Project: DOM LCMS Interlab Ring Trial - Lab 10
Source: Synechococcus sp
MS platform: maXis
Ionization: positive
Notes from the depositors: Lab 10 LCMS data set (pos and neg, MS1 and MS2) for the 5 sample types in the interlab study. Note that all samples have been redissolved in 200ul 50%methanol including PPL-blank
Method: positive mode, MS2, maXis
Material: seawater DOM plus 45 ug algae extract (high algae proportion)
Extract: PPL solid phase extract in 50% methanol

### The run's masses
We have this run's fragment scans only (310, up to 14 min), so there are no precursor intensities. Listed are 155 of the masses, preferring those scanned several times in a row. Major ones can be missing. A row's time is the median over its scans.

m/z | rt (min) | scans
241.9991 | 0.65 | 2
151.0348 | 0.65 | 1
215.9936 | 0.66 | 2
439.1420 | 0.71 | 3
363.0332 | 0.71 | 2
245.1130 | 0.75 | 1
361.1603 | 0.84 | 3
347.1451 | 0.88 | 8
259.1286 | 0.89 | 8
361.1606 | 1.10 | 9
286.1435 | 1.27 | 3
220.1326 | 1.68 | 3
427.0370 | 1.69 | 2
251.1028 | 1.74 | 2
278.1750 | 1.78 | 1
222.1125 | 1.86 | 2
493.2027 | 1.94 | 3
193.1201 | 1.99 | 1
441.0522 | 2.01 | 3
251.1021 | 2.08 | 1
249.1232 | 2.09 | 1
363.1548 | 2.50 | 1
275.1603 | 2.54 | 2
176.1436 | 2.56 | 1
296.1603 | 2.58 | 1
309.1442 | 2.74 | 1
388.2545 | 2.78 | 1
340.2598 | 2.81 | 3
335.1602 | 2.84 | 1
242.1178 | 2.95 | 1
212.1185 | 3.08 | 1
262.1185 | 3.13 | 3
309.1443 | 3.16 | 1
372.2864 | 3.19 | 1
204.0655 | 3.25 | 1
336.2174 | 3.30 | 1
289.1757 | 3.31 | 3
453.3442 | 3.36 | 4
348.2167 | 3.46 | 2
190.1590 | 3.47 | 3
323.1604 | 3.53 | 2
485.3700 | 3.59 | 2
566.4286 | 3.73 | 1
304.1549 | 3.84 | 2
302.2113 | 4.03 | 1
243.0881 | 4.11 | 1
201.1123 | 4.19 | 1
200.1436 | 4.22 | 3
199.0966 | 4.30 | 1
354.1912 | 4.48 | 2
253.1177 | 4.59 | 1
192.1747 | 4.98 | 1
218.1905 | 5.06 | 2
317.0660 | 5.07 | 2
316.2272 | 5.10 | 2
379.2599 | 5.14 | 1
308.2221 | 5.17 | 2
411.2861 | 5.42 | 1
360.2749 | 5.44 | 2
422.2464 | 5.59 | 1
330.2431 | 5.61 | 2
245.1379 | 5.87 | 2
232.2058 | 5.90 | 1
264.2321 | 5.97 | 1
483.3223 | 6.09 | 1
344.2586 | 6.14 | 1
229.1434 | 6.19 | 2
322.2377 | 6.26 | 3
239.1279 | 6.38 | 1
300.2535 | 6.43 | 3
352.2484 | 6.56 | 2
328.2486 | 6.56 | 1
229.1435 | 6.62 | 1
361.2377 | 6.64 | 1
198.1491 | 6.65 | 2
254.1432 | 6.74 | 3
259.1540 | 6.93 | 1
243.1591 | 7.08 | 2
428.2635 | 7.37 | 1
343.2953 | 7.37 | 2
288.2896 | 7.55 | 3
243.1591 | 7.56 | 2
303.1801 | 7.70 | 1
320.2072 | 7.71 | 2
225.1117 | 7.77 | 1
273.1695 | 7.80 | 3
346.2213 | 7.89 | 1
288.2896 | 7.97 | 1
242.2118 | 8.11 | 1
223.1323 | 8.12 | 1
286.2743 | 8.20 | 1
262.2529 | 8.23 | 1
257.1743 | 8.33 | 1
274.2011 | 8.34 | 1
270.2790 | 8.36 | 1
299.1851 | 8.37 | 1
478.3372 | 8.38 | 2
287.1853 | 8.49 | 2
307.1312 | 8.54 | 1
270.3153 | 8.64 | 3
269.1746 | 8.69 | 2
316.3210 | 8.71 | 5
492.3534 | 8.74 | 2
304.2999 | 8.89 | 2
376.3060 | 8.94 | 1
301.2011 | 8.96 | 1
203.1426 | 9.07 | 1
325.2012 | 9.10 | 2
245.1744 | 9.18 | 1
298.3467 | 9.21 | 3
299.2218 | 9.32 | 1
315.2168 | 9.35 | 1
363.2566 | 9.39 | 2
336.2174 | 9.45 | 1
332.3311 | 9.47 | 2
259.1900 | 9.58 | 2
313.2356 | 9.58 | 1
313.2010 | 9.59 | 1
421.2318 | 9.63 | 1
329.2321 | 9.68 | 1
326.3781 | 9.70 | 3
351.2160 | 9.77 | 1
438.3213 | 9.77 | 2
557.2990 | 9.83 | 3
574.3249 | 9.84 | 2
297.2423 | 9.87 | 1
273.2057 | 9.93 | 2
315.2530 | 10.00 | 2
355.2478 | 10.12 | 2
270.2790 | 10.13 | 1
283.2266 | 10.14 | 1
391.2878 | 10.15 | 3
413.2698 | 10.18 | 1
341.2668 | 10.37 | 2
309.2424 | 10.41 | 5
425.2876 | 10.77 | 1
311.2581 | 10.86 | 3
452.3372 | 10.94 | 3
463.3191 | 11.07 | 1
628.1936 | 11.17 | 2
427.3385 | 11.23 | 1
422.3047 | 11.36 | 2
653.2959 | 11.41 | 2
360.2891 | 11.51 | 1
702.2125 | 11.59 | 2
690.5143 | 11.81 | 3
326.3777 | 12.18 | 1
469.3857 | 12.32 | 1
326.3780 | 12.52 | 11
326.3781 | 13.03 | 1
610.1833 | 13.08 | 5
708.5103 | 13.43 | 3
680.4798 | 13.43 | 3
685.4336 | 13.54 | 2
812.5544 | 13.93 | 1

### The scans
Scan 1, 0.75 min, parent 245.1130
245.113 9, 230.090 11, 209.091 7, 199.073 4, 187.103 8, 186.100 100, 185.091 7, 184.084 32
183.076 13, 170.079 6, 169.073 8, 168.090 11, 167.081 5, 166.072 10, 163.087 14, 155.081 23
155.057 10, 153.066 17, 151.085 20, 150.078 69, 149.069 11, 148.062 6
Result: Likely Palythine, COC1=C(NCC(=O)O)CC(O)(CO)CC1=N (C10H16N2O5, [M+H]+). Class: Carboxylic acids and derivatives.
Fragment ions:
  150.078 C8H10N2O+•
  153.066 C7H9N2O2+ loss of C3H8O3
  155.081 C7H11N2O2+ loss of C3H6O3
  163.087 C9H11N2O+
  166.072 C8H10N2O2+•
  167.081 C8H11N2O2+ loss of C2H6O3
  183.076 C8H11N2O3+ loss of C2H6O2
  184.084 C8H12N2O3+•
  185.091 C8H13N2O3+ (piece *NC1=C(OC)C(=N)CC(O)(CO)C1)
  209.091 C10H13N2O3+ loss of 2 H2O
  230.090 C9H14N2O5+•
  245.113 C10H17N2O5+ precursor
Ranked candidates for C10H16N2O5 [M+H]+:
  Palythine, COC1=C(NCC(=O)O)CC(O)(CO)CC1=N, p=0.79
  none of these, p=0.21

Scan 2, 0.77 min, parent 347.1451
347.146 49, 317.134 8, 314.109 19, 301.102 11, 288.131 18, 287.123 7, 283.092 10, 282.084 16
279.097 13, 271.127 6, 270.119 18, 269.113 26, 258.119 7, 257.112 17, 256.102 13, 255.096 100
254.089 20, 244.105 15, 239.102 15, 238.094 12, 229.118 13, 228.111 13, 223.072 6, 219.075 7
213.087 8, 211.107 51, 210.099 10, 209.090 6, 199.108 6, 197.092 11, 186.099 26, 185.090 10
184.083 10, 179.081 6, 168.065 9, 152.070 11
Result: Likely formula C14H22N2O8 ([M+H]+, ion C14H23N2O8+). Class: Carboxylic acids and derivatives.
Fragment ions:
  152.070 C8H10NO2+
  168.065 C8H10NO3+
  179.081 C9H11N2O2+
  184.083 C8H12N2O3+•
  185.090 C8H13N2O3+
  197.092 C9H13N2O3+
  199.108 C9H15N2O3+
  211.107 C10H15N2O3+
  213.087 C9H13N2O4+
  219.075 C11H11N2O3+
  228.111 C10H16N2O4+•
  229.118 C10H17N2O4+
  238.094 C11H14N2O4+•
  239.102 C11H15N2O4+
  244.105 C10H16N2O5+•
  254.089 C11H14N2O5+•
  255.096 C11H15N2O5+ loss of C3H8O3
  257.112 C11H17N2O5+ loss of C3H6O3
  269.113 C12H17N2O5+ loss of C2H6O3
  270.119 C12H18N2O5+•
  271.127 C12H19N2O5+ loss of C2H4O3
  279.097 C13H15N2O5+
  282.084 C12H14N2O6+•
  283.092 C12H15N2O6+
  287.123 C12H19N2O6+ loss of C2H4O2
  288.131 C12H20N2O6+•
  301.102 C12H17N2O7+ loss of C2H6O
  314.109 C13H18N2O7+•
  317.134 C13H21N2O7+ loss of CH2O
  347.146 C14H23N2O8+ precursor

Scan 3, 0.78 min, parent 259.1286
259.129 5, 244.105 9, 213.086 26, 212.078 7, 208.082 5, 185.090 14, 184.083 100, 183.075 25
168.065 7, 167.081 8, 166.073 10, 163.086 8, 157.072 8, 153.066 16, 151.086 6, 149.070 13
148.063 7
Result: Likely formula C11H18N2O5 ([M+H]+, ion C11H19N2O5+).
Fragment ions:
  149.070 C8H9N2O+
  151.086 C8H11N2O+
  153.066 C7H9N2O2+
  163.086 C9H11N2O+
  166.073 C8H10N2O2+•
  167.081 C8H11N2O2+ loss of C3H8O3
  168.065 C8H10NO3+ loss of C3H9NO2
  183.075 C8H11N2O3+ loss of C3H8O2
  184.083 C8H12N2O3+•
  213.086 C9H13N2O4+ loss of C2H6O
  259.129 C11H19N2O5+ precursor

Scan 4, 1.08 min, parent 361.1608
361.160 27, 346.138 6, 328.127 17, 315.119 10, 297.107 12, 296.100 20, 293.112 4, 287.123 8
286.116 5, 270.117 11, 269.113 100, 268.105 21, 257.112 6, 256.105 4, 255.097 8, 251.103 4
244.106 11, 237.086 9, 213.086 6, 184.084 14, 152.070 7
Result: Likely formula C15H24N2O8 ([M+H]+, ion C15H25N2O8+). Class: Carboxylic acids and derivatives.
Fragment ions:
  152.070 C8H10NO2+
  184.084 C8H12N2O3+•
  213.086 C9H13N2O4+
  244.106 C10H16N2O5+•
  251.103 C12H15N2O4+
  255.097 C11H15N2O5+
  257.112 C11H17N2O5+
  268.105 C12H16N2O5+•
  269.113 C12H17N2O5+ loss of C3H8O3
  287.123 C12H19N2O6+ loss of C3H6O2
  293.112 C14H17N2O5+
  296.100 C13H16N2O6+•
  297.107 C13H17N2O6+
  315.119 C13H19N2O7+ loss of C2H6O
  328.127 C14H20N2O7+•
  361.160 C15H25N2O8+ precursor

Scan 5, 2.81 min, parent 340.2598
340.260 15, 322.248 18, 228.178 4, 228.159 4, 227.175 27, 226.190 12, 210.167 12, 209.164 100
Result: [M+H]+ of C18H33N3O3; best candidate, uncertain: O=C1CCCCCNC(=O)CCCCCNC(=O)CCCCCN1.
Fragment ions:
  209.164 C12H21N2O+
  226.190 C12H24N3O+
  227.175 C12H23N2O2+
  228.159 C12H22NO3+
  322.248 C18H32N3O2+ loss of H2O
  340.260 C18H34N3O3+ precursor
Ranked candidates for C18H33N3O3 [M+H]+:
  O=C1CCCCCNC(=O)CCCCCNC(=O)CCCCCN1, p=0.63
  none of these, p=0.37

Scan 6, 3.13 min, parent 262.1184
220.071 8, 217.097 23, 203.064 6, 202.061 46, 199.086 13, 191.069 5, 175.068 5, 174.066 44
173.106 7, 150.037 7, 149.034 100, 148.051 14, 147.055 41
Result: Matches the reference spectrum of Imazapyr. Formula C13H15N3O3, ion [M+H]+, structure CC(C)C1(C)N=C(c2ncccc2C(=O)O)NC1=O. Stereochemistry is not determined.
Fragment ions:
  147.055 C8H7N2O+
  148.051 C7H6N3O+
  149.034 C7H5N2O2+
  173.106 C11H13N2+ loss of C2H3NO3
  174.066 C9H8N3O+ loss of C4H8O2
  191.069 C11H11O3+ loss of C2H5N3
  199.086 C12H11N2O+ loss of CH5NO2
  202.061 C10H8N3O2+ loss of C3H8O
  217.097 C12H13N2O2+ loss of CH3NO
  220.071 C10H10N3O3+ loss of C3H6

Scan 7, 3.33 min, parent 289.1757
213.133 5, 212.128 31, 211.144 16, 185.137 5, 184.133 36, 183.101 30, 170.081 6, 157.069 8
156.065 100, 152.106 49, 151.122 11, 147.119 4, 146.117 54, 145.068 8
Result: Likely formula C13H24N2O5 ([M+H]+, ion C13H25N2O5+). Class: Carboxylic acids and derivatives.
Fragment ions:
  146.117 C7H16NO2+
  151.122 C9H15N2+
  152.106 C9H14NO+
  156.065 C7H10NO3+
  170.081 C8H12NO3+
  183.101 C10H15O3+
  184.133 C10H18NO2+
  211.144 C11H19N2O2+ loss of C2H6O3
  212.128 C11H18NO3+ loss of C2H7NO2

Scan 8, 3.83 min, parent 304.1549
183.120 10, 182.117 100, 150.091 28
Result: Likely Cocaine, COC(=O)C1C(OC(=O)c2ccccc2)CC2CCC1N2C (C17H21NO4, [M+H]+). Class: Benzene and substituted derivatives.
Fragment ions:
  150.091 C9H12NO+
  182.117 C10H16NO2+ (piece *C1CC2CCC(C1C(=O)OC)N2C)
Ranked candidates for C17H21NO4 [M+H]+:
  Cocaine, COC(=O)C1C(OC(=O)c2ccccc2)CC2CCC1N2C, p=0.80
  COC(=O)C1(OC(=O)c2ccccc2)CC2CCC(C1)N2C, p=0.04
  none of these, p=0.16

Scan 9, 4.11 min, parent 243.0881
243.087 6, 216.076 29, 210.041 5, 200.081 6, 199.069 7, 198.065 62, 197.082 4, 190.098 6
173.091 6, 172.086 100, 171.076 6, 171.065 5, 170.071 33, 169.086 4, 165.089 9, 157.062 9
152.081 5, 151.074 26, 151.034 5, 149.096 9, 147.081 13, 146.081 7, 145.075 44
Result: C12H10N4O2, [M+H]+: lumichrome or an isomer (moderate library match). Cc1cc2nc3nc(O)nc(O)c3nc2cc1C. (Organoheterocyclic compounds > Pteridines and derivatives).
Fragment ions:
  145.075 C9H9N2+ loss of C3H2N2O2
  170.071 C10H8N3+ loss of C2H3NO2
  172.086 C10H10N3+ loss of C2HNO2
  197.082 C11H9N4+ loss of CH2O2
  198.065 C11H8N3O+ loss of CH3NO
  200.081 C11H10N3O+ loss of HNCO
  216.076 C11H10N3O2+ loss of HCN
  243.087 C12H11N4O2+ precursor

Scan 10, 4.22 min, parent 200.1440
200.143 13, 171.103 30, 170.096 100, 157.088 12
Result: Likely formula C14H17N ([M+H]+, ion C14H18N+). Class: Quinolines and derivatives.
Fragment ions:
  157.088 C11H11N+•
  170.096 C12H12N+ loss of C2H6
  171.103 C12H13N+•
  200.143 C14H18N+ precursor

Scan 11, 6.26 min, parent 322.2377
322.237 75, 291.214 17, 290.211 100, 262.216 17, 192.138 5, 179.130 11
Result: [M+H]+ of C19H31NO3; a weak lead is methyl 12-(5-hydroxy-6-methyl-2-pyridinyl)dodecanoate, COC(=O)CCCCCCCCCCCc1ccc(O)c(C)n1 or something close to it.
Fragment ions:
  179.130 C11H17NO+•
  192.138 C12H18NO+
  262.216 C17H28NO+ loss of C2H4O2
  290.211 C18H28NO2+ loss of CH4O
  322.237 C19H32NO3+ precursor
Ranked candidates for C19H31NO3 [M+H]+:
  methyl 12-(5-hydroxy-6-methyl-2-pyridinyl)dodecanoate, COC(=O)CCCCCCCCCCCc1ccc(O)c(C)n1, p=0.27
  none of these, p=0.73

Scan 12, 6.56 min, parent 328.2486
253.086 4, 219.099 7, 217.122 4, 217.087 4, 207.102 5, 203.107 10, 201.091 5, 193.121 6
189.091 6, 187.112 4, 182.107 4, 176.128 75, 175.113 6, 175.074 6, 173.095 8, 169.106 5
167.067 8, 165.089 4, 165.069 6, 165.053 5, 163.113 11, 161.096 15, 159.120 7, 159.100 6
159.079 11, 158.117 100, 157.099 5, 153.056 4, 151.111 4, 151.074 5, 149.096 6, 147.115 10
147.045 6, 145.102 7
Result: [M+H]+ of C18H33NO4; a weak lead is CC(C)CC1NC(=O)CCCCCCCC(C)OC(=O)CC1O or something close to it.
Fragment ions:
  149.096 C10H13O+
  151.074 C9H11O2+
  151.111 C10H15O+
  158.117 C8H16NO2+
  159.079 C11H11O+
  161.096 C11H13O+
  173.095 C12H13O+
  175.074 C11H11O2+
  176.128 C8H18NO3+

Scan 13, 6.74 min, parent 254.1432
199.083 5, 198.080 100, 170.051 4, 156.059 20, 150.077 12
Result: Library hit: Irgarol; C11H19N5S; [M+H]+; C1(Nc2nc(NC(C)(C)C)nc(SC)n2)CC1. Belongs to Triazines.
Fragment ions:
  150.077 C6H8N5+
  156.059 C6H10N3S+ loss of C5H10N2
  198.080 C7H12N5S+ (piece *Nc1nc(NC2CC2)nc(SC)n1)

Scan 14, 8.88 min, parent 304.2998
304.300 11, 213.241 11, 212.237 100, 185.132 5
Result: [M]+ of C21H38N: Benzododecinium, CCCCCCCCCCCC[N+](C)(C)Cc1ccccc1, or an isomer much like it. Class: Benzene and substituted derivatives.
Fragment ions:
  212.237 C14H30N+ loss of C7H8
  304.300 C21H38N+ precursor

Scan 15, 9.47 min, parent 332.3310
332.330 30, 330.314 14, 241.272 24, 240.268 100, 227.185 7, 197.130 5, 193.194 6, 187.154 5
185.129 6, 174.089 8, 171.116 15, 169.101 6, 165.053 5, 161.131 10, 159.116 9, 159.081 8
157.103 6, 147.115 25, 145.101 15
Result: [M]+ of C23H42N: Benzyl-dimethyl-tetradecylammonium, CCCCCCCCCCCCCC[N+](C)(C)Cc1ccccc1, or an isomer much like it. Class: Benzene and substituted derivatives.
Fragment ions:
  145.101 C11H13+
  147.115 C11H15+
  159.116 C12H15+
  193.194 C14H25+
  240.268 C16H34N+ loss of C7H8
  332.330 C23H42N+ precursor
Ranked candidates for C23H42N [M]+:
  Benzyl-dimethyl-tetradecylammonium, CCCCCCCCCCCCCC[N+](C)(C)Cc1ccccc1, p=0.43
  none of these, p=0.57

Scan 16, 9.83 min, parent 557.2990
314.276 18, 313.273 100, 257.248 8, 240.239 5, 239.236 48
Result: Tentatively the lipid SQMG 16:0 (C25H48O11S, [M+H]+).
Fragment ions:
  239.236 C16H31O+
  257.248 C16H33O2+
  313.273 C19H37O3+

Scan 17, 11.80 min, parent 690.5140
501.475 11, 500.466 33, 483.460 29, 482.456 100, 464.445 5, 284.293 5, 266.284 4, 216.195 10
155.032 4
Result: Probably HexCer 31:1;O4, C37H71NO10, as [M+H]+.
Fragment ions:
  216.195 C12H26NO2+
  266.284 C18H36N+
  284.293 C18H38NO+
  464.445 C30H58NO2+
  482.456 C30H60NO3+
  500.466 C30H62NO4+

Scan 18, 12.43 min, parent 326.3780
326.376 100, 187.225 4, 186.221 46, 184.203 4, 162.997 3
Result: [M]+ of C22H48N: Didecyl-dimethylammonium, CCCCCCCCCC[N+](C)(C)CCCCCCCCCC, or an isomer much like it. Class: Organonitrogen compounds.
Fragment ions:
  186.221 C12H28N+
  326.376 C22H48N+ precursor
Ranked candidates for C22H48N [M]+:
  Didecyl-dimethylammonium, CCCCCCCCCC[N+](C)(C)CCCCCCCCCC, p=0.48
  none of these, p=0.52

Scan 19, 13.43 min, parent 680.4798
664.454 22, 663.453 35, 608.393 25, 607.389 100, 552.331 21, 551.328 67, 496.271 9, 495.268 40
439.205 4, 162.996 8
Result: Likely Tris(2,4-di-tert-butylphenyl)phosphate, CC(C)(C)c1ccc(OP(=O)(Oc2ccc(C(C)(C)C)cc2C(C)(C)C)Oc2ccc(C(C)(C)C)cc2C(C)(C)C)c(C(C)(C)C)c1 (C42H63O4P, [M+NH4]+). Class: Organic phosphoric acids and derivatives.
Fragment ions:
  551.328 C34H48O4P+
  607.389 C38H56O4P+ loss of C4H11N
  663.453 C42H64O4P+ loss of NH3
Ranked candidates for C42H63O4P [M+NH4]+:
  Tris(2,4-di-tert-butylphenyl)phosphate, CC(C)(C)c1ccc(OP(=O)(Oc2ccc(C(C)(C)C)cc2C(C)(C)C)Oc2ccc(C(C)(C)C)cc2C(C)(C)C)c(C(C)(C)C)c1, p=0.80
  none of these, p=0.20

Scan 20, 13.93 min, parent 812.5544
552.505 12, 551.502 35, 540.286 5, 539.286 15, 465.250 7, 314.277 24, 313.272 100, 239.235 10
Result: Lipid: SQDG 16:0_16:0 (C41H78O12S, [M+NH4]+).
Fragment ions:
  239.235 C16H31O+
  313.272 C19H37O3+
  465.250 C22H41O8S+
  539.286 C25H47O10S+
  551.502 C35H67O4+

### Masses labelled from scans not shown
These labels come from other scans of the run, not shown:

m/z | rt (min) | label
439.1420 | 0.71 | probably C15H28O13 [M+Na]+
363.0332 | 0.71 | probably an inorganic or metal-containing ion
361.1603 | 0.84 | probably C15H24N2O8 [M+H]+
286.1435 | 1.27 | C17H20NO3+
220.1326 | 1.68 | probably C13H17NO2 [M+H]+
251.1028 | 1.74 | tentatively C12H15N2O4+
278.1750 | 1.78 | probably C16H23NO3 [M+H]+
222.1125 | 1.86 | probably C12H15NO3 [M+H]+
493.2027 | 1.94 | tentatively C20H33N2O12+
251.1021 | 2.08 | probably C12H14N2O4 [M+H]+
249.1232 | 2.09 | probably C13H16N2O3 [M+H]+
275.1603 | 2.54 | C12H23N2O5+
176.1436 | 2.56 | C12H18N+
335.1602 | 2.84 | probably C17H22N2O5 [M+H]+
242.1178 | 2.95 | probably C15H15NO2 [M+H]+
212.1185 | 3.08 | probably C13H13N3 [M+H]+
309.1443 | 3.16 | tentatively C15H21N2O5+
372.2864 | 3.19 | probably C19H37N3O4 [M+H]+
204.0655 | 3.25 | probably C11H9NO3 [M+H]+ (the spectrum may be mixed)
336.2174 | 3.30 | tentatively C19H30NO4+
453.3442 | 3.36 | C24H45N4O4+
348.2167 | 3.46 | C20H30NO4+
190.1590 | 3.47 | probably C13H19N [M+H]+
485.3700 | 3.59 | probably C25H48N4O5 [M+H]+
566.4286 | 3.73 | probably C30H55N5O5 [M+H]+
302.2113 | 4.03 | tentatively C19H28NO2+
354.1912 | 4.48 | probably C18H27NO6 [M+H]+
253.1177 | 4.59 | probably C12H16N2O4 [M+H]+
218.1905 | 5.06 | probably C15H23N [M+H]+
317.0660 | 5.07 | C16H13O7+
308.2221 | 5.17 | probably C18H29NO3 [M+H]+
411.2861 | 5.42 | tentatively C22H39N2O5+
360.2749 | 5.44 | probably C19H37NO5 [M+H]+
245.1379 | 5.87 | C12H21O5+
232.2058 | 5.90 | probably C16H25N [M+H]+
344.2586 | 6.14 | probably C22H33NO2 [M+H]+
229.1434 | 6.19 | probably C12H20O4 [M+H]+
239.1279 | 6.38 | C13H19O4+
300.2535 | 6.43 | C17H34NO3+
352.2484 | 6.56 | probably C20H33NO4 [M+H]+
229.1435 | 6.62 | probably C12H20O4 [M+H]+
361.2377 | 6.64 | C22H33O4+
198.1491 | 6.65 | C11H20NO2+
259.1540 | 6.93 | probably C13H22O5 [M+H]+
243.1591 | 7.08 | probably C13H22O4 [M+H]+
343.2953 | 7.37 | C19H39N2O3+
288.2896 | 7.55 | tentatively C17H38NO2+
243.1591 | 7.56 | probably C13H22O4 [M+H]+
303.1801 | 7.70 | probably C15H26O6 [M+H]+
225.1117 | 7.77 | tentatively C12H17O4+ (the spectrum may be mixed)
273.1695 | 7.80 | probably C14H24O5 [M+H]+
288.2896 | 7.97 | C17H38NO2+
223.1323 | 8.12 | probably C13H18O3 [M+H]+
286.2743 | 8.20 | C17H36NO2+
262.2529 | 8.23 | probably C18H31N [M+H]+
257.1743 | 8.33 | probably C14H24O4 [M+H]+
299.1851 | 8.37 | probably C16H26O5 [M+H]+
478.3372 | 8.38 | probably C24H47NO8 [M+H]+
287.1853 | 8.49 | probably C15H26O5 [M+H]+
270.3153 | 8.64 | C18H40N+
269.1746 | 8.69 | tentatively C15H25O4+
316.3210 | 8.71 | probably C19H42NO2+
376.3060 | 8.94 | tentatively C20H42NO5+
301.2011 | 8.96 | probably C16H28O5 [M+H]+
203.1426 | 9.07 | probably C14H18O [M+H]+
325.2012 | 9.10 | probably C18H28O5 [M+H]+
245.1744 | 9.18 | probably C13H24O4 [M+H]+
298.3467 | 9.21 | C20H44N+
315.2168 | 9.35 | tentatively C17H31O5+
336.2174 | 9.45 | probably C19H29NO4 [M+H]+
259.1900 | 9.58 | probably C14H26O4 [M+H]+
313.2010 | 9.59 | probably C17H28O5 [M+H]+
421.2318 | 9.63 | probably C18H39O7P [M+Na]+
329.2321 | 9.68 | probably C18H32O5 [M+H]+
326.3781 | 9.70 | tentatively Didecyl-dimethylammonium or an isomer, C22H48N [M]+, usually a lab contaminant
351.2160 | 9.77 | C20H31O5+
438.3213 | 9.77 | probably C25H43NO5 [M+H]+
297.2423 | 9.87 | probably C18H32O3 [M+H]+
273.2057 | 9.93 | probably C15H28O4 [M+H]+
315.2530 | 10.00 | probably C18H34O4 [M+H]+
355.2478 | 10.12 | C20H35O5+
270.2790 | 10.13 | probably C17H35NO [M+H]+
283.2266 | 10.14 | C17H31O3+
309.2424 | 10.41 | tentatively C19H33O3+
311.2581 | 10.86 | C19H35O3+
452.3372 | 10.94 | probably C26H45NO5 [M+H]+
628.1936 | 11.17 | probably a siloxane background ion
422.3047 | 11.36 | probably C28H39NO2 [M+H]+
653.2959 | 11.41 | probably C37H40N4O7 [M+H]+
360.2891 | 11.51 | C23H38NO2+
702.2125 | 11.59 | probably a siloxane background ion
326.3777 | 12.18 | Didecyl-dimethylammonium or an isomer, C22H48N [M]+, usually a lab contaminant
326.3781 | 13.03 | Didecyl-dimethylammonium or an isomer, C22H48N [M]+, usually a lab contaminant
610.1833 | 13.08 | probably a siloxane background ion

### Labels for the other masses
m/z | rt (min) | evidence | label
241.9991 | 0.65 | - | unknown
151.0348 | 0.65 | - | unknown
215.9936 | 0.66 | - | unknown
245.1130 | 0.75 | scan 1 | likely Palythine, C10H16N2O5 [M+H]+
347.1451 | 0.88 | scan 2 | probably C14H22N2O8 [M+H]+
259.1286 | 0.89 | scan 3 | probably C11H18N2O5 [M+H]+
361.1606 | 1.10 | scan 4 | probably C15H24N2O8 [M+H]+
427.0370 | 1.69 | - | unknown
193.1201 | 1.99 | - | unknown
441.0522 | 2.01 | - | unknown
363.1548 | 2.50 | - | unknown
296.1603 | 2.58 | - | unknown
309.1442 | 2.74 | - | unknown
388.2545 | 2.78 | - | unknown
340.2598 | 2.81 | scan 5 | tentatively O=C1CCCCCNC(=O)CCCCCNC(=O)CCCCCN1, C18H33N3O3 [M+H]+, usually a lab contaminant
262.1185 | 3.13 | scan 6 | putatively Imazapyr, C13H15N3O3 [M+H]+
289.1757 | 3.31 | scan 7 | probably C13H24N2O5 [M+H]+
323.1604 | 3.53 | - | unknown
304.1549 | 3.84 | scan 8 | likely Cocaine, C17H21NO4 [M+H]+
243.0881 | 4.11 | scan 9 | tentatively lumichrome or an isomer, C12H10N4O2 [M+H]+
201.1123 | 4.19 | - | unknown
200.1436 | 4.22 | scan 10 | probably C14H17N [M+H]+
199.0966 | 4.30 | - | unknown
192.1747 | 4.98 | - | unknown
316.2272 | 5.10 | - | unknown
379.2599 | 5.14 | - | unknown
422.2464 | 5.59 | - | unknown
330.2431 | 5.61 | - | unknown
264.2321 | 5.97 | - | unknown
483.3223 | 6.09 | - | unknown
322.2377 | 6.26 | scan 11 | tentatively methyl 12-(5-hydroxy-6-methyl-2-pyridinyl)dodecanoate or an isomer, C19H31NO3 [M+H]+
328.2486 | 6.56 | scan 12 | tentatively CC(C)CC1NC(=O)CCCCCCCC(C)OC(=O)CC1O or an isomer, C18H33NO4 [M+H]+
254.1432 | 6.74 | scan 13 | putatively Irgarol, C11H19N5S [M+H]+
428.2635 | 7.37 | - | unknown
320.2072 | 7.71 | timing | probably [M+NH4]+ of the molecule that gives 303.1801 (C15H26O6)
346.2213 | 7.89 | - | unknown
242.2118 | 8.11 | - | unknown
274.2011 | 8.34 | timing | probably [M+NH4]+ of the molecule that gives 257.1743 (C14H24O4)
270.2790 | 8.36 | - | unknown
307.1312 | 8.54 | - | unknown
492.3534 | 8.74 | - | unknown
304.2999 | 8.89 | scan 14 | Benzododecinium or an isomer, C21H38N [M]+, usually a lab contaminant
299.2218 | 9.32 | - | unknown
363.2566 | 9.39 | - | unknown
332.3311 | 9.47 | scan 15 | Benzyl-dimethyl-tetradecylammonium or an isomer, C23H42N [M]+, usually a lab contaminant
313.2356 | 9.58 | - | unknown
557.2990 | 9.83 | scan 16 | tentatively SQMG 16:0, C25H48O11S [M+H]+
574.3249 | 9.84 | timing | probably [M+NH4]+ of the molecule that gives 557.2990 (tentatively SQMG 16:0)
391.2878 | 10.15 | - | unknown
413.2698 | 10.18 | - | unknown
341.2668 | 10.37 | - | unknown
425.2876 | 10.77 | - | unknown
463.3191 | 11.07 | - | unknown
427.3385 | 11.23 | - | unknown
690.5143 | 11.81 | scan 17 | likely HexCer 31:1;O4, C37H71NO10 [M+H]+
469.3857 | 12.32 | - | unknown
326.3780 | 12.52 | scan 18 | Didecyl-dimethylammonium or an isomer, C22H48N [M]+, usually a lab contaminant
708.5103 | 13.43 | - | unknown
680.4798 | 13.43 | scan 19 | likely Tris(2,4-di-tert-butylphenyl)phosphate, C42H63O4P [M+NH4]+, usually a lab contaminant
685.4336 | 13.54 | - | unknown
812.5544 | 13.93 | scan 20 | SQDG 16:0_16:0, C41H78O12S [M+NH4]+

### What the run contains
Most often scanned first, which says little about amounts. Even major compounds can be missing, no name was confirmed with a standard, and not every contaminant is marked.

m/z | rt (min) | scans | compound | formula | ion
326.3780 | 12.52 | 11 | Didecyl-dimethylammonium or an isomer, usually a lab contaminant | C22H48N | [M]+
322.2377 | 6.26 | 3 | tentatively methyl 12-(5-hydroxy-6-methyl-2-pyridinyl)dodecanoate or an isomer | C19H31NO3 | [M+H]+
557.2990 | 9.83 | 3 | tentatively SQMG 16:0 | C25H48O11S | [M+H]+
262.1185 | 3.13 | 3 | putatively Imazapyr | C13H15N3O3 | [M+H]+
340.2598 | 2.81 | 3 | tentatively O=C1CCCCCNC(=O)CCCCCNC(=O)CCCCCN1, usually a lab contaminant | C18H33N3O3 | [M+H]+
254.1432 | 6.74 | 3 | putatively Irgarol | C11H19N5S | [M+H]+
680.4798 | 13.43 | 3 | likely Tris(2,4-di-tert-butylphenyl)phosphate, usually a lab contaminant | C42H63O4P | [M+NH4]+
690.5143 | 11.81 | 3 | likely HexCer 31:1;O4 | C37H71NO10 | [M+H]+
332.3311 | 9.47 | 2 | Benzyl-dimethyl-tetradecylammonium or an isomer, usually a lab contaminant | C23H42N | [M]+
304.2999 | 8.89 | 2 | Benzododecinium or an isomer, usually a lab contaminant | C21H38N | [M]+
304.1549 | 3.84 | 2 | likely Cocaine | C17H21NO4 | [M+H]+
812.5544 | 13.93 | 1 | SQDG 16:0_16:0 | C41H78O12S | [M+NH4]+
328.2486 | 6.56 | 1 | tentatively CC(C)CC1NC(=O)CCCCCCCC(C)OC(=O)CC1O or an isomer | C18H33NO4 | [M+H]+
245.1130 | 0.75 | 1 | likely Palythine | C10H16N2O5 | [M+H]+
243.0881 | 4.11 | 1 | tentatively lumichrome or an isomer | C12H10N4O2 | [M+H]+